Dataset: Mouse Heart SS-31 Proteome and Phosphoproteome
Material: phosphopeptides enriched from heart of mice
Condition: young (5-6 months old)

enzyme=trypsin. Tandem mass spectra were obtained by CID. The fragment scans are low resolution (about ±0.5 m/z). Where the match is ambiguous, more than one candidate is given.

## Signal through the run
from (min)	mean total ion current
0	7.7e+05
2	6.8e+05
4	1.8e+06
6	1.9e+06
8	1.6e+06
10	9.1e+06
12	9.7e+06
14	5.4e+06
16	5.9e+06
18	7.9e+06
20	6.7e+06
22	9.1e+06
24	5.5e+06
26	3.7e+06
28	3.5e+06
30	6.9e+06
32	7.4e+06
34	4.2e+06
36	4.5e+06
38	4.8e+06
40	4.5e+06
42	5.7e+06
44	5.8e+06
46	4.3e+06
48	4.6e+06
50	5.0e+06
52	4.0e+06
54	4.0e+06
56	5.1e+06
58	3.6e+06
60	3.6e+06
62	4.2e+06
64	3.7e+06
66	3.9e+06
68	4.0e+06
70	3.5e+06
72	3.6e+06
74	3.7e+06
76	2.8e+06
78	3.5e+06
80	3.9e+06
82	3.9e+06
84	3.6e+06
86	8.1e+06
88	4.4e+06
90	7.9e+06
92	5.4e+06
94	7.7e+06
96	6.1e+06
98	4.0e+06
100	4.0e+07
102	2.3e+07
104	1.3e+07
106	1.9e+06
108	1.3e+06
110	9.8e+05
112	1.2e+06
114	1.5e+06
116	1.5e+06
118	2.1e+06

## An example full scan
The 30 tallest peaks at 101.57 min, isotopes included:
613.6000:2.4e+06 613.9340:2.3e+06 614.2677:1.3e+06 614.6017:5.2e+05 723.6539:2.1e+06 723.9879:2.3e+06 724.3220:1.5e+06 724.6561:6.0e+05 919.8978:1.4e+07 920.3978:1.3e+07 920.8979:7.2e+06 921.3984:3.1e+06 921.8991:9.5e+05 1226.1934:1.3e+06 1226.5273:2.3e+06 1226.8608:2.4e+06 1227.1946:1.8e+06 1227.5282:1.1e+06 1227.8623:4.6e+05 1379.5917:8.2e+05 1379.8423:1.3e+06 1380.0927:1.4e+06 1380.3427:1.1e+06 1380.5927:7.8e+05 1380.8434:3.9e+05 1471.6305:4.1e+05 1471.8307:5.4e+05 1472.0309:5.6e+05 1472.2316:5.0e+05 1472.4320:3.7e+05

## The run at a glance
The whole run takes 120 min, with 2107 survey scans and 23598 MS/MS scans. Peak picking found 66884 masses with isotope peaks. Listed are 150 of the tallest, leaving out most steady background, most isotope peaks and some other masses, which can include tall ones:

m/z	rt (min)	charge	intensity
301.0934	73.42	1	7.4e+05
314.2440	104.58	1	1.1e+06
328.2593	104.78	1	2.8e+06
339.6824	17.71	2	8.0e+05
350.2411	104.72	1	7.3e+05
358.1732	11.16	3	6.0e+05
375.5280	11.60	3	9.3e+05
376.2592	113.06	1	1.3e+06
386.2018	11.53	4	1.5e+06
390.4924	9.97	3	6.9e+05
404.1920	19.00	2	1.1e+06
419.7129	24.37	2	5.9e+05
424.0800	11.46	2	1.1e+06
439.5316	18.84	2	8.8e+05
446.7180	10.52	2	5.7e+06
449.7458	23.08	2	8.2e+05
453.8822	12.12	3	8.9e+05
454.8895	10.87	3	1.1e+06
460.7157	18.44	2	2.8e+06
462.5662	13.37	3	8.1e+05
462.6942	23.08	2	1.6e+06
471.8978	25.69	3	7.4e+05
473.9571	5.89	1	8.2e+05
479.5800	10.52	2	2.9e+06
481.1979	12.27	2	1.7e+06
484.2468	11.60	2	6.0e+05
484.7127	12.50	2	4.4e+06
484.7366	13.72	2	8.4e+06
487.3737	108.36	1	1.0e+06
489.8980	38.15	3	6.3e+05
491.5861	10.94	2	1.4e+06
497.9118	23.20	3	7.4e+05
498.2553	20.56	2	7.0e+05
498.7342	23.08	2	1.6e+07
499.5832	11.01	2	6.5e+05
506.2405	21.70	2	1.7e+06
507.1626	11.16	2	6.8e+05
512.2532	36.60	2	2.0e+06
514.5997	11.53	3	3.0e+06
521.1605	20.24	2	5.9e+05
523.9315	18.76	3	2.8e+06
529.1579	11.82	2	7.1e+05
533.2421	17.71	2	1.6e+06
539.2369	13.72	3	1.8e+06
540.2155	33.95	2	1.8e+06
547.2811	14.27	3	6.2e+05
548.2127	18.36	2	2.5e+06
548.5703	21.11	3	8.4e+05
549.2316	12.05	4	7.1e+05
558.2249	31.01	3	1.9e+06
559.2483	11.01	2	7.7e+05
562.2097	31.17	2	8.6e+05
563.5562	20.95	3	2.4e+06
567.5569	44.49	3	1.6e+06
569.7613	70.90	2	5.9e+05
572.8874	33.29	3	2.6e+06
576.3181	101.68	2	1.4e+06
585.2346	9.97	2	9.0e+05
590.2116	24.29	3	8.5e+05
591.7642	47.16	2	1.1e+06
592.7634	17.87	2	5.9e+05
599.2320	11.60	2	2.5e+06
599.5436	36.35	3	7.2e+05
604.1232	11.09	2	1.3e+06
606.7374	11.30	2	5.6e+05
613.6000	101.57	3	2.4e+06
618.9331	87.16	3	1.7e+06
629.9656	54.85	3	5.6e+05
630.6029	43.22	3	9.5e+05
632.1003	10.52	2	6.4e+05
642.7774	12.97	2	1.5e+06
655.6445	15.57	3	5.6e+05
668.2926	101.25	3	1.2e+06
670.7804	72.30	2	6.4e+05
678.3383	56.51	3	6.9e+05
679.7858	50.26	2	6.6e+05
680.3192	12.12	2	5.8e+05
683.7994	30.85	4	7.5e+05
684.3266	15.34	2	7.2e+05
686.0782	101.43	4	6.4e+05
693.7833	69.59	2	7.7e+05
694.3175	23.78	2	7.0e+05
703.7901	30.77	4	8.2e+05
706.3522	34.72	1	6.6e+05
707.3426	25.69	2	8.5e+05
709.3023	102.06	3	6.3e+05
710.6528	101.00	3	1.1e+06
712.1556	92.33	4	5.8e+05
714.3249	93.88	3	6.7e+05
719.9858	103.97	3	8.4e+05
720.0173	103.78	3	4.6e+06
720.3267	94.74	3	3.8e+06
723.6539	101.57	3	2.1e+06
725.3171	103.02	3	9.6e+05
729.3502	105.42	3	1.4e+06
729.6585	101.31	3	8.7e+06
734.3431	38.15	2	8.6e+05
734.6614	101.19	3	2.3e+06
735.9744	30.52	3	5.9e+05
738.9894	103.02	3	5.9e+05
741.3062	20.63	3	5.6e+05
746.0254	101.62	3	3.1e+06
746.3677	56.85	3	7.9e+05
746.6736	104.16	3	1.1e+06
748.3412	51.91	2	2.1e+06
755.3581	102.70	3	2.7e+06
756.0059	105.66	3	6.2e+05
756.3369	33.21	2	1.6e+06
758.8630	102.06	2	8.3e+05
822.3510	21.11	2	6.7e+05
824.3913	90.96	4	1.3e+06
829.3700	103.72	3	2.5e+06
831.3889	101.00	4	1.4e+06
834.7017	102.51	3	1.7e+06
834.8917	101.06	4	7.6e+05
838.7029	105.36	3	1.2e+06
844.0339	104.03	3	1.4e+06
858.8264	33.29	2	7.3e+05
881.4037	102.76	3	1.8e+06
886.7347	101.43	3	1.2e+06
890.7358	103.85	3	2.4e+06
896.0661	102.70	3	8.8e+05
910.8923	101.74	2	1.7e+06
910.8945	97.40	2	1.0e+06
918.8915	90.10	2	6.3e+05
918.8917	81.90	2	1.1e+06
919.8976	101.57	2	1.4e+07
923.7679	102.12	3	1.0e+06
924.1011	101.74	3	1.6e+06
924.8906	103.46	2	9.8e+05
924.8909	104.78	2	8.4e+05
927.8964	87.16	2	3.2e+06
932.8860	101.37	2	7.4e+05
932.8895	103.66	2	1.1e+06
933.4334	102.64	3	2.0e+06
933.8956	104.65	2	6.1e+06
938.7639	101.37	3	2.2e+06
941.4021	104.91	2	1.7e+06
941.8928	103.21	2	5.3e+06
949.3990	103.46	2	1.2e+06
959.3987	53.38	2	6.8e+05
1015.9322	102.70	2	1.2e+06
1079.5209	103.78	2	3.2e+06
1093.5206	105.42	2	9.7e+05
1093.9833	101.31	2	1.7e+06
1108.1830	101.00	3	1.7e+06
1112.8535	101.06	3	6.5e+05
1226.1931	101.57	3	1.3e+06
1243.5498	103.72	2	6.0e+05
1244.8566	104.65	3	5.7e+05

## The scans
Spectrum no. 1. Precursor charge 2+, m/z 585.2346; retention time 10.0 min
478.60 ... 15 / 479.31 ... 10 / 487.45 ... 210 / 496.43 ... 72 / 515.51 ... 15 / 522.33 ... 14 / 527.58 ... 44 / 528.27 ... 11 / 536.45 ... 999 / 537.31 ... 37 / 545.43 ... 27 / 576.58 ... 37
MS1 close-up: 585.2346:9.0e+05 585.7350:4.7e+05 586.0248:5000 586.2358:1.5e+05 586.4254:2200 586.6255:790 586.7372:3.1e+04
Ions assigned: 536.45: parent-H3PO4 2+
Peptide call: RRS[+79.9663]S[+79.9663]ANYR
How sure: less likely
Lower-ranked matches: RRS[+79.9663]SANY[+79.9663]R (less likely); RRSS[+79.9663]ANY[+79.9663]R (less likely)
The doubt is over which residue is modified.
Source protein: Troponin I, cardiac muscle (Tnni3, P48787), if the peptide is right

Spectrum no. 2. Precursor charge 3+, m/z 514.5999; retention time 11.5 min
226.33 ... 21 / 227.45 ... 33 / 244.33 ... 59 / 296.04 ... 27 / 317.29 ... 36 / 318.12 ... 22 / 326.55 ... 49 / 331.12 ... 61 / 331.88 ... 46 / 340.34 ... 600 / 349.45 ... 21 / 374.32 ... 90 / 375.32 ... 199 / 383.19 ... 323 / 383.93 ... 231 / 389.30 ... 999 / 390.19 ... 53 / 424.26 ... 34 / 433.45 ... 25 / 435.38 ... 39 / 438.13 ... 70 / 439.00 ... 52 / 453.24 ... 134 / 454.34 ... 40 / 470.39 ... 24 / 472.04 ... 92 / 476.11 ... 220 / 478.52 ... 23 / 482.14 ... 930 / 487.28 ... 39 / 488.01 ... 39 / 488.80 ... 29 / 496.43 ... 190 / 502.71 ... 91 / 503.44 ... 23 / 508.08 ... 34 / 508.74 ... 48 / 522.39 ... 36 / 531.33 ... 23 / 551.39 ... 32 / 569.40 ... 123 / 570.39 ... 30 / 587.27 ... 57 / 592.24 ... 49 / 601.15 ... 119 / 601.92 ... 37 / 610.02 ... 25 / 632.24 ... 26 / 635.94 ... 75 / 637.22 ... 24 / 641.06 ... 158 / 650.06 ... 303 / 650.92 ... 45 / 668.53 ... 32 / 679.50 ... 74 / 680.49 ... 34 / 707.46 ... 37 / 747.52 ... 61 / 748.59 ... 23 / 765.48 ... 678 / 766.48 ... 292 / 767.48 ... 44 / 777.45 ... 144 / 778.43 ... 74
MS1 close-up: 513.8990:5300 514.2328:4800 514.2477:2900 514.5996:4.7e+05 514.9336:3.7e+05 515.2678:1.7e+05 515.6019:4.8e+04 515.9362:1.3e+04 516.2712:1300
Ions assigned: 244.33: y2, 569.40: y5, 668.53: y6, 765.48: y7, 383.19: y7 2+, 496.43: y9 2+, 777.45: b6, 389.30: b6 2+, 650.06: b11 2+, 374.32: y7-H2O 2+, 453.24: b4-H3PO4, 679.50: b6-H3PO4, 340.34: b6-H3PO4 2+, 601.15: b11-H3PO4 2+, 641.06: b11-H2O 2+, 482.14: parent-H3PO4 3+, 454.34: b4-H3PO4 isotope, 570.39: y5 isotope, 680.49: b6-H3PO4 isotope, 766.48: y7 isotope, 778.43: b6 isotope
Peptide call: RVKS[+79.9663]PEPVTSHPK
How sure: almost certain
Source protein: Titin (Ttn, A2ASS6)

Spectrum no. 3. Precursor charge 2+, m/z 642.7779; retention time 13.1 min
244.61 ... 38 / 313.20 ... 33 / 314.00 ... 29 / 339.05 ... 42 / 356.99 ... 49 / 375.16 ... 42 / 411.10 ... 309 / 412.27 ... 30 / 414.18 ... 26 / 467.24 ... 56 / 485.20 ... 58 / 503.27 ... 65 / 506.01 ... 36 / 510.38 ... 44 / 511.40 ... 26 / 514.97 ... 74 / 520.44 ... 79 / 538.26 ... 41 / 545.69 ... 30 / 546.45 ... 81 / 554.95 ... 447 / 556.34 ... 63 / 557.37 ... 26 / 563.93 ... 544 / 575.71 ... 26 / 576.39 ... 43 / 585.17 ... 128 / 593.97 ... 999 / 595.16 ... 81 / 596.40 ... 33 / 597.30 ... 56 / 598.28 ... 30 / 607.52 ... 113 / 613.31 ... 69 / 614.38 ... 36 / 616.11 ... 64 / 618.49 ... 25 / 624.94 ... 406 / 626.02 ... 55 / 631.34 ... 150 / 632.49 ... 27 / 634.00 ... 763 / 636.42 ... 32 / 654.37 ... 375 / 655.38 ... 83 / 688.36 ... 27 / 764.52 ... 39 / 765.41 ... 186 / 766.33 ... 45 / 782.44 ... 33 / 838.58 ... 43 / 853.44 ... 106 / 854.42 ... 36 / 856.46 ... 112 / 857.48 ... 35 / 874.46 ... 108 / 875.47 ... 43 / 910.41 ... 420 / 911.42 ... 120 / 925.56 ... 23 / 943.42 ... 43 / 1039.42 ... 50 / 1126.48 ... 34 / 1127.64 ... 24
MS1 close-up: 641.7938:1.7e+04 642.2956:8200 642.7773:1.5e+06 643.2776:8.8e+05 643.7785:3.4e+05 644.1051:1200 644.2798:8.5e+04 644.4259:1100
Ions assigned: 411.10: y3, 510.38: y4, 597.30: y5, 654.37: y6, 782.44: y7, 853.44: y8, 910.41: y9, 1039.42: y10, 1126.48: y11, 563.93: y11 2+, 607.52: y12 2+, 375.16: b4, 503.27: b6, 631.34: b7, 688.36: b8, 874.46: b10, 313.20: y3-H3PO4, 412.27: y4-H3PO4, 556.34: y6-H3PO4, 636.42: y6-H2O, 765.41: y7-NH3, 554.95: y11-H2O 2+, 414.18: b5-H2O, 485.20: b6-H2O, 613.31: b7-H2O, 856.46: b10-H2O, 943.42: b11-H3PO4, 593.97: parent-H3PO4 2+, 634.00: parent-H2O 2+, 557.37: y6-H3PO4 isotope, 632.49: b7 isotope, 655.38: y6 isotope, 766.33: y7-NH3 isotope, 854.42: y8 isotope, 875.47: b10 isotope, 911.42: y9 isotope, 1127.64: y11 isotope
Peptide call: ASSEGAQGSVS[+79.9663]PK
How sure: almost certain
Source protein: LIM domain-binding protein 3 (Ldb3, Q9JKS4)

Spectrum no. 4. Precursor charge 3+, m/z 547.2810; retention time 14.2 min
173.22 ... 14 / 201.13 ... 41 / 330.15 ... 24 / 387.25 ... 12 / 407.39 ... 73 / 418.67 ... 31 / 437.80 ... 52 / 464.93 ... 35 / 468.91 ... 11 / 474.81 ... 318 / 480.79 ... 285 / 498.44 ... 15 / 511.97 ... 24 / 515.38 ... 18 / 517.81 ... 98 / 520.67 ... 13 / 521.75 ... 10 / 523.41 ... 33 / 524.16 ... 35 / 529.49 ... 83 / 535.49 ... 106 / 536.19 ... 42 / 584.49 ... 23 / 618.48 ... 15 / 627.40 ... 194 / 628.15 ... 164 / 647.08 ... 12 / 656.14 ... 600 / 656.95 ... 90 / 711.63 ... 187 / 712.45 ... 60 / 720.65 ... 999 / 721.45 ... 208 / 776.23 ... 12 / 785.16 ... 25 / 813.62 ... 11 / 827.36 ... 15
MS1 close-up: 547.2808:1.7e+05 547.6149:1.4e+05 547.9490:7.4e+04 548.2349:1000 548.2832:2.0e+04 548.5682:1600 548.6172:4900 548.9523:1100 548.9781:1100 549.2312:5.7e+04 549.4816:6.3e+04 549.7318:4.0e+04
Ions assigned: 584.49: y5, 813.62: y7, 407.39: y7 2+, 529.49: y9 2+, 627.40: y11 2+, 418.67: y11 3+, 656.14: y12 2+, 437.80: y12 3+, 720.65: y13 2+, 480.79: y13 3+, 785.16: y14 2+, 201.13: b2, 330.15: b3, 827.36: b8, 711.63: y13-H2O 2+, 474.81: y13-H2O 3+, 517.81: y14-H2O 3+
Peptide call: AEEGPVEDTKPKPSR
How sure: almost certain
Source protein: Troponin T, cardiac muscle (Tnnt2, P50752)

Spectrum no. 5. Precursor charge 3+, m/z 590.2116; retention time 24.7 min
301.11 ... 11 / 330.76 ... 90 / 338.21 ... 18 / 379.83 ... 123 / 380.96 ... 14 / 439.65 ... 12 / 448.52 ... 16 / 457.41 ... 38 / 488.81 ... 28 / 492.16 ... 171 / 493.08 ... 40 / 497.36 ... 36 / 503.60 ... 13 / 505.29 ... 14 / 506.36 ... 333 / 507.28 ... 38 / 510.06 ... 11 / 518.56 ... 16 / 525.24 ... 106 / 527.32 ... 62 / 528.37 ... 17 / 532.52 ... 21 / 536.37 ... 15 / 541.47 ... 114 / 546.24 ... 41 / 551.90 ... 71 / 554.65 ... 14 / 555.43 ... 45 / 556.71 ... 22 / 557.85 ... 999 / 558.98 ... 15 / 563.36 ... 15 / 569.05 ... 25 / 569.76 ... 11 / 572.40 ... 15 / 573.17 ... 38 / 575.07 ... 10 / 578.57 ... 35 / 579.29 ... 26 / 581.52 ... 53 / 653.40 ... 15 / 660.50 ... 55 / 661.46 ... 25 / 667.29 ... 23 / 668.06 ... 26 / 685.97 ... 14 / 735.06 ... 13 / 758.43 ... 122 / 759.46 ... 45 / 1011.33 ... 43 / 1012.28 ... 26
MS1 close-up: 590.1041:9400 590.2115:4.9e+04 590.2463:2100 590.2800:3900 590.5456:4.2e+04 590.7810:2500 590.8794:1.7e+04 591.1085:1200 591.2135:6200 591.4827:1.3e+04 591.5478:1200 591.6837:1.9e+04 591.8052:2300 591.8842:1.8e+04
Ions assigned: 758.43: y6, 379.83: y6 2+, 1011.33: b8, 660.50: y6-H3PO4, 330.76: y6-H3PO4 2+, 457.41: b8-H3PO4 2+, 667.29: b12-H3PO4 2+, 506.36: b8 2+ or y4-H3PO4, 557.85: parent-H3PO4 3+, 759.46: y6 isotope, 1012.28: b8 isotope
Peptide call: YHGHS[+79.9663]M[+15.9949]SDPGVS[+79.9663]YR
How sure: about even
Lower-ranked matches: YHGHSM[+15.9949]S[+79.9663]DPGVS[+79.9663]YR (less likely)
The doubt is over which residue is modified.
Source protein: Pyruvate dehydrogenase E1 component subunit alpha, somatic form, mitochondrial (Pdha1, P35486)

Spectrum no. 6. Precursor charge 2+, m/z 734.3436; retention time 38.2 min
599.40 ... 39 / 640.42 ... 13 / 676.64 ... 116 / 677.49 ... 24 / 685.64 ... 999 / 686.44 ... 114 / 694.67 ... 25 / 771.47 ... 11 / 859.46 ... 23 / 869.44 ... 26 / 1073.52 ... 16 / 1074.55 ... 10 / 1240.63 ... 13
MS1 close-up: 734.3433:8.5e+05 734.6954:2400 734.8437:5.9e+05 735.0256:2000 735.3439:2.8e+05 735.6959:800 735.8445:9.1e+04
Ions assigned: 599.40: y5, 859.46: y7, 1240.63: y10, 869.44: b7, 640.42: b6-H3PO4, 771.47: b7-H3PO4, 685.64: parent-H3PO4 2+
Peptide call: RAS[+79.9663]TIEMPQQAR
How sure: more likely than not
Lower-ranked matches: RAST[+79.9663]IEMPQQAR (less likely)
The doubt is over which residue is modified.
Source protein: Phospholamban (Pln, P61014)

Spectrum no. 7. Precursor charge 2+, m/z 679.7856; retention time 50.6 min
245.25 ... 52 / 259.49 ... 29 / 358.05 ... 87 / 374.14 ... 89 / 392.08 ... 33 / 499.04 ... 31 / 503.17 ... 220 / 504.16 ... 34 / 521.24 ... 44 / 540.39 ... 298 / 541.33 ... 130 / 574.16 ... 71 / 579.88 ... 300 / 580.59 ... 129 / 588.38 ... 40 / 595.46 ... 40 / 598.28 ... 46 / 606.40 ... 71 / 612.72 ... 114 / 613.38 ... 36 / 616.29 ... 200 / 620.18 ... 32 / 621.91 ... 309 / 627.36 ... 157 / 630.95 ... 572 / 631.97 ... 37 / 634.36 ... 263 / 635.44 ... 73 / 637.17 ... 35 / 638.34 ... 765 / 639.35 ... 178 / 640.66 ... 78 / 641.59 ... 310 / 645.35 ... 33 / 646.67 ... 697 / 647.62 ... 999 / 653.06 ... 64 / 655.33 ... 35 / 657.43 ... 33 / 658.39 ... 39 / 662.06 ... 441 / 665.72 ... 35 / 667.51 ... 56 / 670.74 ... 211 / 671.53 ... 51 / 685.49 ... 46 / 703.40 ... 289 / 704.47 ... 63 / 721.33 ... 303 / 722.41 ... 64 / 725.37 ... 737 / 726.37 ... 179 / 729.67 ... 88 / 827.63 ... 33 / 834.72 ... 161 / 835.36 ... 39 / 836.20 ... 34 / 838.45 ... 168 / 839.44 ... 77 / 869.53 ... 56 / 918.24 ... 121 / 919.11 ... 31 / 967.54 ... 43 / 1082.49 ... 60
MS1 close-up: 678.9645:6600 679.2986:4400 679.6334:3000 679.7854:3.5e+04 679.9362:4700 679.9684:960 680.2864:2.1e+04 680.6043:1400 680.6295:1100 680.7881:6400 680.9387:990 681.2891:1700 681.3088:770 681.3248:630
Ions assigned: 638.34: y5, 725.37: y6, 838.45: y7, 967.54: y8, 1082.49: y9, 392.08: b3, 521.24: b4, 634.36: b5, 721.33: b6, 540.39: y5-H3PO4, 627.36: y6-H3PO4, 869.53: y8-H3PO4, 503.17: b4-H2O, 616.29: b5-H2O, 703.40: b6-H2O, 374.14: b3-H2O or y3, 630.95: parent-H3PO4 2+, 670.74: parent-H2O 2+, 504.16: b4-H2O isotope, 635.44: b5 isotope, 639.35: y5 isotope, 704.47: b6-H2O isotope, 722.41: b6 isotope, 726.37: y6 isotope, 839.44: y7 isotope
Peptide call: EFDELSPS[+79.9663]AQR
How sure: almost certain
Source protein: Sarcoplasmic/endoplasmic reticulum calcium ATPase 2 (Atp2a2, O55143)

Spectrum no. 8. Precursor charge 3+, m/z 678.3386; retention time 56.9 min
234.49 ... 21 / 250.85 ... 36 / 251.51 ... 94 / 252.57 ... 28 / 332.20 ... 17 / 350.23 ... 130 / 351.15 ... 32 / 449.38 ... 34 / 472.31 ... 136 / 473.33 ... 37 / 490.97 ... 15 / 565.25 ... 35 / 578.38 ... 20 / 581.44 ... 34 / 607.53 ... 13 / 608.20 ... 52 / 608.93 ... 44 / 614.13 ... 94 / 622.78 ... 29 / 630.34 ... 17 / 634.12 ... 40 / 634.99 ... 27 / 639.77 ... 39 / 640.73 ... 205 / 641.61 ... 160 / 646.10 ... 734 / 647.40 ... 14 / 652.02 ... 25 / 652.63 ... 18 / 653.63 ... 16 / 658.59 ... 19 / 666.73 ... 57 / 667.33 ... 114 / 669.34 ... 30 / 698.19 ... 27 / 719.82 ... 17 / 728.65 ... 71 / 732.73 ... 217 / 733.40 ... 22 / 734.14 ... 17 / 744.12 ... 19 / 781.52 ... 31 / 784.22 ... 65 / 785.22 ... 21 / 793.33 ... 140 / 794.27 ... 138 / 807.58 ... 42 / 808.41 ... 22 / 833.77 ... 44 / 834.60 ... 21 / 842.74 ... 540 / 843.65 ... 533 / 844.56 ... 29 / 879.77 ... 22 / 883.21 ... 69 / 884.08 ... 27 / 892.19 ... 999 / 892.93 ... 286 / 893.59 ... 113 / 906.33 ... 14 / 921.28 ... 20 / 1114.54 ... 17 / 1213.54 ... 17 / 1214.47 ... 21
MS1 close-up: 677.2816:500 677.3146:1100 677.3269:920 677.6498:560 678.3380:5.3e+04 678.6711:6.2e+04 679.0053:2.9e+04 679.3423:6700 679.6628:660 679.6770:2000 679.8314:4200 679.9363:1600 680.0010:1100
Ions assigned: 472.31: y4, 614.13: y10 2+, 728.65: y12 2+, 842.74: y14 2+, 892.19: y15 2+, 640.73: y16 3+, 350.23: b3, 449.38: b4, 578.38: b5, 807.58: b7, 634.12: b11 2+, 698.19: b12 2+, 879.77: b15 2+, 669.34: y6-H3PO4, 732.73: b13-H3PO4 2+, 793.33: y13 2+ or y14-H3PO4 2+, 646.10: parent-H3PO4 3+, 351.15: b3 isotope, 473.33: y4 isotope, 808.41: b7 isotope
Peptide call: LHVVENDFVGRQS[+79.9663]PVTR
How sure: almost certain
Source protein: Plakophilin-2 (Pkp2, Q9CQ73)

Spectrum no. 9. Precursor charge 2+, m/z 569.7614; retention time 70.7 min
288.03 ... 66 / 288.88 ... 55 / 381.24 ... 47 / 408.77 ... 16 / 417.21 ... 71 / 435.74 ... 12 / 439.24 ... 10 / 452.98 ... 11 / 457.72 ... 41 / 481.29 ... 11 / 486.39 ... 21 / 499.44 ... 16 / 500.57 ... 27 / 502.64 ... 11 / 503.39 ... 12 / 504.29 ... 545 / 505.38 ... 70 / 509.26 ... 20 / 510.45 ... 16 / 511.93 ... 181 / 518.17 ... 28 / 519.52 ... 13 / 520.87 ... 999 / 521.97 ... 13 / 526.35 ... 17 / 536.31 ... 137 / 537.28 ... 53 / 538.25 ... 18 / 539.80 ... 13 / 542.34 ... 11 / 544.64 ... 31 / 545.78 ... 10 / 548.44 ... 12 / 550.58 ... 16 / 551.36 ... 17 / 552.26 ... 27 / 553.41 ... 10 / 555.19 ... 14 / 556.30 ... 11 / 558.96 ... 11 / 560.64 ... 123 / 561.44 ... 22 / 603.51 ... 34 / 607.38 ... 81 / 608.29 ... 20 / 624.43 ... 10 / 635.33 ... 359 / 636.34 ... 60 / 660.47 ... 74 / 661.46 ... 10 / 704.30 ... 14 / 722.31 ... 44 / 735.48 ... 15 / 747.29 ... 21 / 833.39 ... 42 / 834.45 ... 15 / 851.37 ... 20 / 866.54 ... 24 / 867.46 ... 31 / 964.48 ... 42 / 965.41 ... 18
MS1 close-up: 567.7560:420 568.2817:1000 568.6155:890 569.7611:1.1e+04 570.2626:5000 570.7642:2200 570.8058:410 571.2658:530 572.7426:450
Ions assigned: 417.21: y3, 504.29: y4, 603.51: y5, 660.47: y6, 536.31: b5, 635.33: b6, 722.31: b7, 964.48: b9, 486.39: y4-H2O, 381.24: b4-H3PO4, 518.17: b5-H2O, 624.43: b7-H3PO4, 833.39: b8-H2O, 866.54: b9-H3PO4, 607.38: a6, 520.87: parent-H3PO4 2+, 560.64: parent-H2O 2+, 505.38: y4 isotope, 636.34: b6 isotope, 661.46: y6 isotope, 965.41: b9 isotope
Peptide call: [-17.0265]-QLS[+79.9663]SGVSEIR
How sure: highly likely
Lower-ranked matches: [-17.0265]-QLSS[+79.9663]GVSEIR (less likely)
The doubt is over which residue is modified.
Source protein: Heat shock protein beta-1 (Hspb1, P14602)

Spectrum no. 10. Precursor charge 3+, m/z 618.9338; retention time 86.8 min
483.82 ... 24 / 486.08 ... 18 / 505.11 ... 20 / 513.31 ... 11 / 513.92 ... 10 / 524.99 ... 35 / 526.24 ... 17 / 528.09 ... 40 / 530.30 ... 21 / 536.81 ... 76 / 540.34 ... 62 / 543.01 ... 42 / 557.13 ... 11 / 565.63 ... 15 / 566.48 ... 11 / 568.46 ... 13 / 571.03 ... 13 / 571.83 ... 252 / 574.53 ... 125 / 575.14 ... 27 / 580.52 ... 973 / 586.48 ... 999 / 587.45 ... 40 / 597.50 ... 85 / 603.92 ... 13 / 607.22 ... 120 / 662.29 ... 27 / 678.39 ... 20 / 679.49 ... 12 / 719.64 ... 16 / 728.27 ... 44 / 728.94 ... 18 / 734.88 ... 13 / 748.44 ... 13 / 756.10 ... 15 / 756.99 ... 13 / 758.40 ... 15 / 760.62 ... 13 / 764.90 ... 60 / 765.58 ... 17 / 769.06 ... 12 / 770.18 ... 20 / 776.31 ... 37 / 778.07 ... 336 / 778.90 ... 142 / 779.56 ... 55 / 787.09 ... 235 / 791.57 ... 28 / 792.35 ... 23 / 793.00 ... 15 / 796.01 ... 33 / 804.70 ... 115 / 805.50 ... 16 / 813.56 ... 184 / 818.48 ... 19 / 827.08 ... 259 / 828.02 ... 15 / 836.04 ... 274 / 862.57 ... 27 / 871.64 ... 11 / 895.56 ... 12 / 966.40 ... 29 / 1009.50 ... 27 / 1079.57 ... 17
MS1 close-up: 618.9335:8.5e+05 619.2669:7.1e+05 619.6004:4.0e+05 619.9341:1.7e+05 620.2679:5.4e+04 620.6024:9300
Ions assigned: 662.29: y5, 776.31: y6, 607.22: y10 2+, 836.04: y14 2+, 530.30: b5, 966.40: b9, 483.82: b9 2+, 597.50: b11 2+, 787.09: y14-H3PO4 2+, 827.08: y14-H2O 2+, 813.56: b15-H3PO4 2+, 586.48: parent-H3PO4 3+
Peptide call: AISEELDHALNDM[+15.9949]TS[+79.9663]I
How sure: highly likely
Lower-ranked matches: AISEELDHALNDM[+15.9949]T[+79.9663]SI (less likely)
The doubt is over which residue is modified.
Source protein: Tropomyosin alpha-1 chain (Tpm1, P58771)

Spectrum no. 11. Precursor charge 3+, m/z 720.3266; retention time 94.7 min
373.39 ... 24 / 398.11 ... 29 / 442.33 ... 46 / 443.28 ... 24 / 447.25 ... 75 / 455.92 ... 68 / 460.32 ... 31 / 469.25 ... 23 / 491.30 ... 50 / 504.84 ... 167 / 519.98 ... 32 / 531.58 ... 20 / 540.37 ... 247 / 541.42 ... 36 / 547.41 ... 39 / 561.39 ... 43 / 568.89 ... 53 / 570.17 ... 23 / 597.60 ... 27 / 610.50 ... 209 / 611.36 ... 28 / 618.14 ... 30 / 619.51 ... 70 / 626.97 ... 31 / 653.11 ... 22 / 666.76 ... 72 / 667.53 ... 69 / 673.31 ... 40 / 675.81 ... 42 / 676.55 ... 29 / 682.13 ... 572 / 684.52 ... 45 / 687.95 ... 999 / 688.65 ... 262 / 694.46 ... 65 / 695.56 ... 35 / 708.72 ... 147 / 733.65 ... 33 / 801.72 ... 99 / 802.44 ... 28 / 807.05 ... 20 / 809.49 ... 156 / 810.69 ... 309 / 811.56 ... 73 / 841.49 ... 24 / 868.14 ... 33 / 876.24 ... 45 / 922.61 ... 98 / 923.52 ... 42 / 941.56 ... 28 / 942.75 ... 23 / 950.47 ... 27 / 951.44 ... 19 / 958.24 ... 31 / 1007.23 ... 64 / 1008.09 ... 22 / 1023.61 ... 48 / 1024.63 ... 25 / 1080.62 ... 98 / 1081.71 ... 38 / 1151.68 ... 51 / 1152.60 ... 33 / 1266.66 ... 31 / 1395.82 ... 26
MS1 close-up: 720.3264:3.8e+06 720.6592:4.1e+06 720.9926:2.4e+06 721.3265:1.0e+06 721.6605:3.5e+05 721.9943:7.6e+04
Ions assigned: 373.39: y3, 460.32: y4, 547.41: y5, 694.46: y6, 809.49: y7, 922.61: y8, 1023.61: y9, 1080.62: y10, 1151.68: y11, 1266.66: y12, 1395.82: y13, 810.69: y15 2+, 868.14: y16 2+, 447.25: b7 2+, 504.84: b8 2+, 568.89: b10 2+, 619.51: b11 2+, 675.81: b12 2+, 950.47: b17 2+, 1007.23: b18 2+, 455.92: b8-H3PO4 2+, 491.30: b9-H3PO4 2+, 519.98: b10-H3PO4 2+, 610.50: b11-H2O 2+, 626.97: b12-H3PO4 2+, 684.52: b13-H3PO4 2+, 958.24: b18-H3PO4 2+, 540.37: b9 2+ or b4, 801.72: b15-H3PO4 2+ or y15-H2O 2+, 687.95: parent-H3PO4 3+, 695.56: y6 isotope, 923.52: y8 isotope, 1024.63: y9 isotope, 1081.71: y10 isotope, 1152.60: y11 isotope
Peptide call: RTS[+79.9663]DSHEDAGTLDFSSLLK
How sure: more likely than not
Lower-ranked matches: RT[+79.9663]SDSHEDAGTLDFSSLLK (less likely); RTSDS[+79.9663]HEDAGTLDFSSLLK (less likely)
The doubt is over which residue is modified.
Source protein: Myosin-binding protein C, cardiac-type (Mybpc3, Q3UIK0)

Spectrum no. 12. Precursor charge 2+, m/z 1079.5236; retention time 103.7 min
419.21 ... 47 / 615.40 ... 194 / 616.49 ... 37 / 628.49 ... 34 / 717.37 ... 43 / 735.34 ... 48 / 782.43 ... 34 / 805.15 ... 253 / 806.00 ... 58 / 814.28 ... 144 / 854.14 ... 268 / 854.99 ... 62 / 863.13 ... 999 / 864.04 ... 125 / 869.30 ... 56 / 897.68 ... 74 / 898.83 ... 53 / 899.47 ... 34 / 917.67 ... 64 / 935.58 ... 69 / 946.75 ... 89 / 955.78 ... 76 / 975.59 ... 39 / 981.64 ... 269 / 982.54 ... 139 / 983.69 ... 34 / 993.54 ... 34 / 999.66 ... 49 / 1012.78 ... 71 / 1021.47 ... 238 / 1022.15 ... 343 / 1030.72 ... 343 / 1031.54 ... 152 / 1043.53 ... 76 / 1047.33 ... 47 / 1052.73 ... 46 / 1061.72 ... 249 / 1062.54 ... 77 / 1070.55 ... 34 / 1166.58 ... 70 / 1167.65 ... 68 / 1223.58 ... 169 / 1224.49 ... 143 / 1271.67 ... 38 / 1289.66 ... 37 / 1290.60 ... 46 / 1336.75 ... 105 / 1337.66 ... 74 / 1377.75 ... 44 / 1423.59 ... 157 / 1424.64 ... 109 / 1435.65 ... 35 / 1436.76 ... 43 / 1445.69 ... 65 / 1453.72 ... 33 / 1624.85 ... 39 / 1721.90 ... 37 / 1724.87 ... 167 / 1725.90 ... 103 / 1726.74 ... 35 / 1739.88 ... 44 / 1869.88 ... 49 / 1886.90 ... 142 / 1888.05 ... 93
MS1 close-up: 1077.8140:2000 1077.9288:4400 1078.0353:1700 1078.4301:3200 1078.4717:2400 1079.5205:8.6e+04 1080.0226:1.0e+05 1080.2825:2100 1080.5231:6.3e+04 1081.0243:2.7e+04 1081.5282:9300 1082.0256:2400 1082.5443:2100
Ions assigned: 419.21: y3, 615.40: y5, 782.43: y6, 869.30: y7, 982.54: y8, 1166.58: y10, 1223.58: y11, 1336.75: y12, 1423.59: y13, 1724.87: y16, 863.13: y16 2+, 735.34: b8, 935.58: b10, 1289.66: b14, 1739.88: b18, 1886.90: b19, 981.64: y9-H3PO4, 854.14: y16-H2O 2+, 946.75: y19-H2O 2+, 717.37: b8-H2O, 1271.67: b14-H2O, 1445.69: b16-H3PO4, 1721.90: b18-H2O, 1869.88: b19-NH3, 814.28: y15 2+ or y16-H3PO4 2+, 1030.72: parent-H3PO4 2+, 1070.55: parent-H2O 2+, 616.49: y5 isotope, 983.69: y8 isotope, 1224.49: y11 isotope, 1337.66: y12 isotope, 1424.64: y13 isotope, 1725.90: y16 isotope, 1888.05: b19 isotope
Peptide call: TFGGAPGFSLGSPLSS[+79.9663]PVFPR
How sure: highly likely
Source protein: Desmin (Des, P31001)

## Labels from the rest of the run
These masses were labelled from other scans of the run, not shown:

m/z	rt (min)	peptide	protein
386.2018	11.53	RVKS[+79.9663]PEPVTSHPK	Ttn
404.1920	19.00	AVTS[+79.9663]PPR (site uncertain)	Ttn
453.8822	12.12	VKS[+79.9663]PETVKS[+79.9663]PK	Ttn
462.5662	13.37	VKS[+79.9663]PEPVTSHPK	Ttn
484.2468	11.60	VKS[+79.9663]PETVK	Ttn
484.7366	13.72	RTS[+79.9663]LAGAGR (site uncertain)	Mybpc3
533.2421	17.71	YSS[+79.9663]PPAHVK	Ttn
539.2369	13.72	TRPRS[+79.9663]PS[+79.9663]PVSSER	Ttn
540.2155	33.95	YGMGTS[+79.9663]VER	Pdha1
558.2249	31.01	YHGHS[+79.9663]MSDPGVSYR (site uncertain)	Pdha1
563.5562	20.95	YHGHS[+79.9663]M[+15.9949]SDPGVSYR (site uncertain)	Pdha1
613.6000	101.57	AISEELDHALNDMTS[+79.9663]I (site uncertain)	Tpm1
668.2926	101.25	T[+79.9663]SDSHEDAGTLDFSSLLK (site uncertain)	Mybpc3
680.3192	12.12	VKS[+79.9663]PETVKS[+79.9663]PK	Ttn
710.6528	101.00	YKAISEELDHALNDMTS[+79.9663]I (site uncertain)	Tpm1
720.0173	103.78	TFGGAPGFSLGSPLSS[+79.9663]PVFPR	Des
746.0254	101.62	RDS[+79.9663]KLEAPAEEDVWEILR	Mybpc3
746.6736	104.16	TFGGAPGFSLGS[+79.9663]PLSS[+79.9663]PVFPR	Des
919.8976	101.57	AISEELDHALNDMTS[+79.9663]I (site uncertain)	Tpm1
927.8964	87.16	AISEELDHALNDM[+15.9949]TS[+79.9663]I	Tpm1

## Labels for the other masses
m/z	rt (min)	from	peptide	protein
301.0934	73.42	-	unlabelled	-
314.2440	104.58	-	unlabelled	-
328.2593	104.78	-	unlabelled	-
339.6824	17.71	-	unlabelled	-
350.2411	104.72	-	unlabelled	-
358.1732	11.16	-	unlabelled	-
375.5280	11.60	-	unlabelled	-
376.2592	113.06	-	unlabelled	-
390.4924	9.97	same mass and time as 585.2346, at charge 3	RRS[+79.9663]S[+79.9663]ANYR (only a guess)	Tnni3, if the peptide is right
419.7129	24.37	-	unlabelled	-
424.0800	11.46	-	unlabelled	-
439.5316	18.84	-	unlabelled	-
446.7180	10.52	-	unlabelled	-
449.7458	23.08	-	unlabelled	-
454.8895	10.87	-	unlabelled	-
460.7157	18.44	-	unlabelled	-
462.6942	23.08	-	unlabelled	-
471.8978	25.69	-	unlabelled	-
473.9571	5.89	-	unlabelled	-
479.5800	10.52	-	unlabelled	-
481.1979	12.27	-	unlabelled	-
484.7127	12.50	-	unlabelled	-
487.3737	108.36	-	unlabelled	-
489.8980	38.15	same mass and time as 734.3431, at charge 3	RAS[+79.9663]TIEMPQQAR (site uncertain)	Pln
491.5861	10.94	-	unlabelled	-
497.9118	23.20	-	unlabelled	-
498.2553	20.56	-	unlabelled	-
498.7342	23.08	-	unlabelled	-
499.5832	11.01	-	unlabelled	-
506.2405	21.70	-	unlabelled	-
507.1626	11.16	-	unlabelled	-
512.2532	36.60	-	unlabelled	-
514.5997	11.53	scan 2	RVKS[+79.9663]PEPVTSHPK	Ttn
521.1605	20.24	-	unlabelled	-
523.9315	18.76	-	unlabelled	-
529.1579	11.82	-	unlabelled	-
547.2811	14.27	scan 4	AEEGPVEDTKPKPSR	Tnnt2
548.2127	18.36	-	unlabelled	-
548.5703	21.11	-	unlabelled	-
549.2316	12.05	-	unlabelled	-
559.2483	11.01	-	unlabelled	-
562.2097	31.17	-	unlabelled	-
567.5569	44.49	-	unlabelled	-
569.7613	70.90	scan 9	[-17.0265]-QLS[+79.9663]SGVSEIR (site uncertain)	Hspb1
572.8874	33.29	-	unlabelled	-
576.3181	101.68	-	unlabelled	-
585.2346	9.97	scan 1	RRS[+79.9663]S[+79.9663]ANYR (only a guess)	Tnni3, if the peptide is right
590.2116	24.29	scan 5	YHGHS[+79.9663]M[+15.9949]SDPGVS[+79.9663]YR (site uncertain)	Pdha1
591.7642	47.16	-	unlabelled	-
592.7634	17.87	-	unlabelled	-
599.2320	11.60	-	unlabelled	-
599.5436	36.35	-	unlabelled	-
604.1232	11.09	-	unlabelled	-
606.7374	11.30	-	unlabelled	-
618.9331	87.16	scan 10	AISEELDHALNDM[+15.9949]TS[+79.9663]I (site uncertain)	Tpm1
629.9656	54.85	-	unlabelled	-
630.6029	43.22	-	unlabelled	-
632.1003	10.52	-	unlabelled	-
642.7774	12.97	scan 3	ASSEGAQGSVS[+79.9663]PK	Ldb3
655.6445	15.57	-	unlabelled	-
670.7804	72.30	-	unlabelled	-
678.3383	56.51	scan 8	LHVVENDFVGRQS[+79.9663]PVTR	Pkp2
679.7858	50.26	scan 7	EFDELSPS[+79.9663]AQR	Atp2a2
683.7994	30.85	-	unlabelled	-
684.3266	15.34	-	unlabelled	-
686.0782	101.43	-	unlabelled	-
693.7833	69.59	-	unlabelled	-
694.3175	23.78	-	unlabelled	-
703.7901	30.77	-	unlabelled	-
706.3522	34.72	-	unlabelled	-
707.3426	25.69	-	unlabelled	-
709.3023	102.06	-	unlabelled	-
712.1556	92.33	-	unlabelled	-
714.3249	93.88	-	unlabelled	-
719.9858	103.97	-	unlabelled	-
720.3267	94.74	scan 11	RTS[+79.9663]DSHEDAGTLDFSSLLK (site uncertain)	Mybpc3
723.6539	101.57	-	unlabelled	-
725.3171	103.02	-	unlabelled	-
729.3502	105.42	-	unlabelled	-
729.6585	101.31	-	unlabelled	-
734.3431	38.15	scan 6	RAS[+79.9663]TIEMPQQAR (site uncertain)	Pln
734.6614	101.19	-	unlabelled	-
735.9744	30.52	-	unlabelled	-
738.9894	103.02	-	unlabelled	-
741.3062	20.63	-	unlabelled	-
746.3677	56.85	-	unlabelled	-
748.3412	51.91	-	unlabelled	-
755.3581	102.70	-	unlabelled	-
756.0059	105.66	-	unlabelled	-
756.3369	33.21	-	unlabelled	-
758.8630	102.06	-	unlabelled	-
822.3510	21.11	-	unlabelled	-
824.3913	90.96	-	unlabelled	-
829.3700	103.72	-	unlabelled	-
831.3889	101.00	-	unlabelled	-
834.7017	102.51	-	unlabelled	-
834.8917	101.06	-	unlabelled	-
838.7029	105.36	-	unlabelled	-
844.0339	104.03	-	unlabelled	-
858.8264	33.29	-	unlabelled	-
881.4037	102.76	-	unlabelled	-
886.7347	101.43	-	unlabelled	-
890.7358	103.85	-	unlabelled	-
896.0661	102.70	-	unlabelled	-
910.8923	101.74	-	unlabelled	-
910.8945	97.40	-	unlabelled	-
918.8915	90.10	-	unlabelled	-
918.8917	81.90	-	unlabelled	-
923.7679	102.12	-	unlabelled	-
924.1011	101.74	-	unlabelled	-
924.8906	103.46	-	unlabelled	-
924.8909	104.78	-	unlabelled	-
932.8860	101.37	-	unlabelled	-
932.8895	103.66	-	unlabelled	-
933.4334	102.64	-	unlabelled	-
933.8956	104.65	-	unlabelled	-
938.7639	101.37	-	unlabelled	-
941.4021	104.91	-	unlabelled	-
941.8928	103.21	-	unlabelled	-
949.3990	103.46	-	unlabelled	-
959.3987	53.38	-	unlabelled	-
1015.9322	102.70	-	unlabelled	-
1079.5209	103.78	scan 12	TFGGAPGFSLGSPLSS[+79.9663]PVFPR	Des
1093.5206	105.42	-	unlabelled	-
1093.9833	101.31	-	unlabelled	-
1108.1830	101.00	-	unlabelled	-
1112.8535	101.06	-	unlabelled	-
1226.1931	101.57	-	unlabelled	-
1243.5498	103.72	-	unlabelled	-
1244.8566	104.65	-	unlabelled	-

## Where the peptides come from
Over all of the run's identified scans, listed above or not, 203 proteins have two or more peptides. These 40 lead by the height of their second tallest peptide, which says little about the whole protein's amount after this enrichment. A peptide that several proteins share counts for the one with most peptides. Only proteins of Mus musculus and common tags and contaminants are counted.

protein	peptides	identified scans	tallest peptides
Myosin-binding protein C, cardiac-type (Mybpc3, Q3UIK0)	14	47	8.4e+06 3.8e+06 3.1e+06
Pyruvate dehydrogenase E1 component subunit alpha, somatic form, mitochondrial (Pdha1, P35486)	2	61	2.5e+06 2.4e+06
Titin (Ttn, A2ASS6)	37	106	3.0e+06 1.8e+06 1.6e+06
Tropomyosin alpha-1 chain (Tpm1, P58771)	14	81	1.4e+07 1.1e+06 5.1e+04
Sorbin and SH3 domain containing 2 (Sorbs2, B2RXQ9)	12	27	5.6e+05 4.8e+05 1.2e+05
Sarcoplasmic/endoplasmic reticulum calcium ATPase 2 (Atp2a2, O55143)	2	8	6.6e+05 4.3e+05
Bcl-2-like protein 13 (Bcl2l13, P59017)	4	7	4.8e+05 2.5e+05 3.7e+04
Troponin I, cardiac muscle (Tnni3, P48787)	7	16	9.0e+05 2.3e+05 1.0e+05
Synaptopodin (Synpo, Q8CC35)	7	15	5.5e+05 2.3e+05 8.9e+04
Tensin-1 (Tns1, E9Q0S6)	15	35	5.1e+05 2.1e+05 1.4e+05
Myozenin-2 (Myoz2, Q9JJW5)	9	22	3.2e+05 2.0e+05 7.5e+04
Desmin (Des, P31001)	6	14	4.6e+06 1.9e+05 9.2e+04
Alpha-2-HS-glycoprotein (Ahsg, P29699)	3	18	2.8e+05 1.7e+05 0
Myosin-6 (Myh6, Q02566)	49	71	2.5e+05 1.6e+05 1.4e+05
Nascent polypeptide-associated complex subunit alpha, muscle-specific form (Naca, P70670)	16	23	3.2e+05 1.6e+05 5.0e+04
Junctophilin-2 (Jph2, Q9ET78)	4	12	1.8e+05 1.5e+05 3.3e+04
Monocarboxylate transporter 1 (Slc16a1, P53986)	4	8	4.2e+05 1.4e+05 8500
Isoform 3 of PDZ and LIM domain protein 5 (Pdlim5, Q8CI51-3)	4	5	3.7e+05 1.4e+05 1.6e+04
Gap junction alpha-1 protein (Gja1, P23242)	11	21	2.8e+05 1.3e+05 9300
ADP/ATP translocase 1 (Slc25a4, P48962)	13	19	1.3e+05 1.2e+05 3.5e+04
Plakophilin-2 (Pkp2, Q9CQ73)	6	15	6.9e+05 1.2e+05 2.8e+04
Actin-binding LIM protein 1 (Ablim1, Q8K4G5)	11	19	1.9e+05 1.1e+05 6.8e+04
Heat shock protein beta-1 (Hspb1, P14602)	3	6	5.9e+05 1.1e+05 2.1e+04
Histidine rich calcium binding protein (Hrc, G5E8J6)	15	25	1.1e+05 1.0e+05 8.7e+04
Myosin regulatory light chain 2, ventricular/cardiac muscle isoform (Myl2, P51667)	10	39	1.6e+06 9.5e+04 8.2e+04
Cysteine and glycine-rich protein 3 (Csrp3, P50462)	10	26	5.2e+05 9.3e+04 4.7e+04
Hepatoma-derived growth factor (Hdgf, P51859)	2	2	1.2e+05 9.1e+04
LIM domain-binding protein 3 (Ldb3, Q9JKS4)	9	15	1.5e+06 8.9e+04 2.8e+04
Synaptopodin-2 (Synpo2, Q91YE8)	7	15	3.2e+05 8.8e+04 8.0e+04
Caveolae-associated protein 1 (Cavin1, O54724)	8	13	1.6e+05 8.8e+04 8.0e+04
Catenin alpha-3 (Ctnna3, Q65CL1)	3	7	1.3e+05 8.5e+04 0
Palmdelphin (Palmd, Q9JHU2)	7	9	3.5e+05 8.0e+04 1.4e+04
Myoglobin (Mb, P04247)	12	29	2.0e+05 7.9e+04 7.8e+04
BAG family molecular chaperone regulator 3 (Bag3, Q9JLV1)	10	26	1.0e+05 7.6e+04 5.7e+04
Isoform 3 of Titin (Ttn, A2ASS6-3)	5	7	1.0e+05 7.3e+04 6.2e+04
NSFL1 cofactor p47 (Nsfl1c, Q9CZ44)	3	7	8.1e+04 7.0e+04 4.6e+04
Proline rich basic protein 1 (Prob1, A0A087WR45)	6	10	1.6e+05 6.8e+04 3.2e+04
Myosin light chain 3 (Myl3, P09542)	8	12	8.1e+04 6.4e+04 3.1e+04
Junction plakoglobin (Jup, Q02257)	3	5	9.7e+04 6.1e+04 9300
Obscurin (Obscn, A2AAJ9)	6	10	4.0e+05 5.5e+04 2.2e+04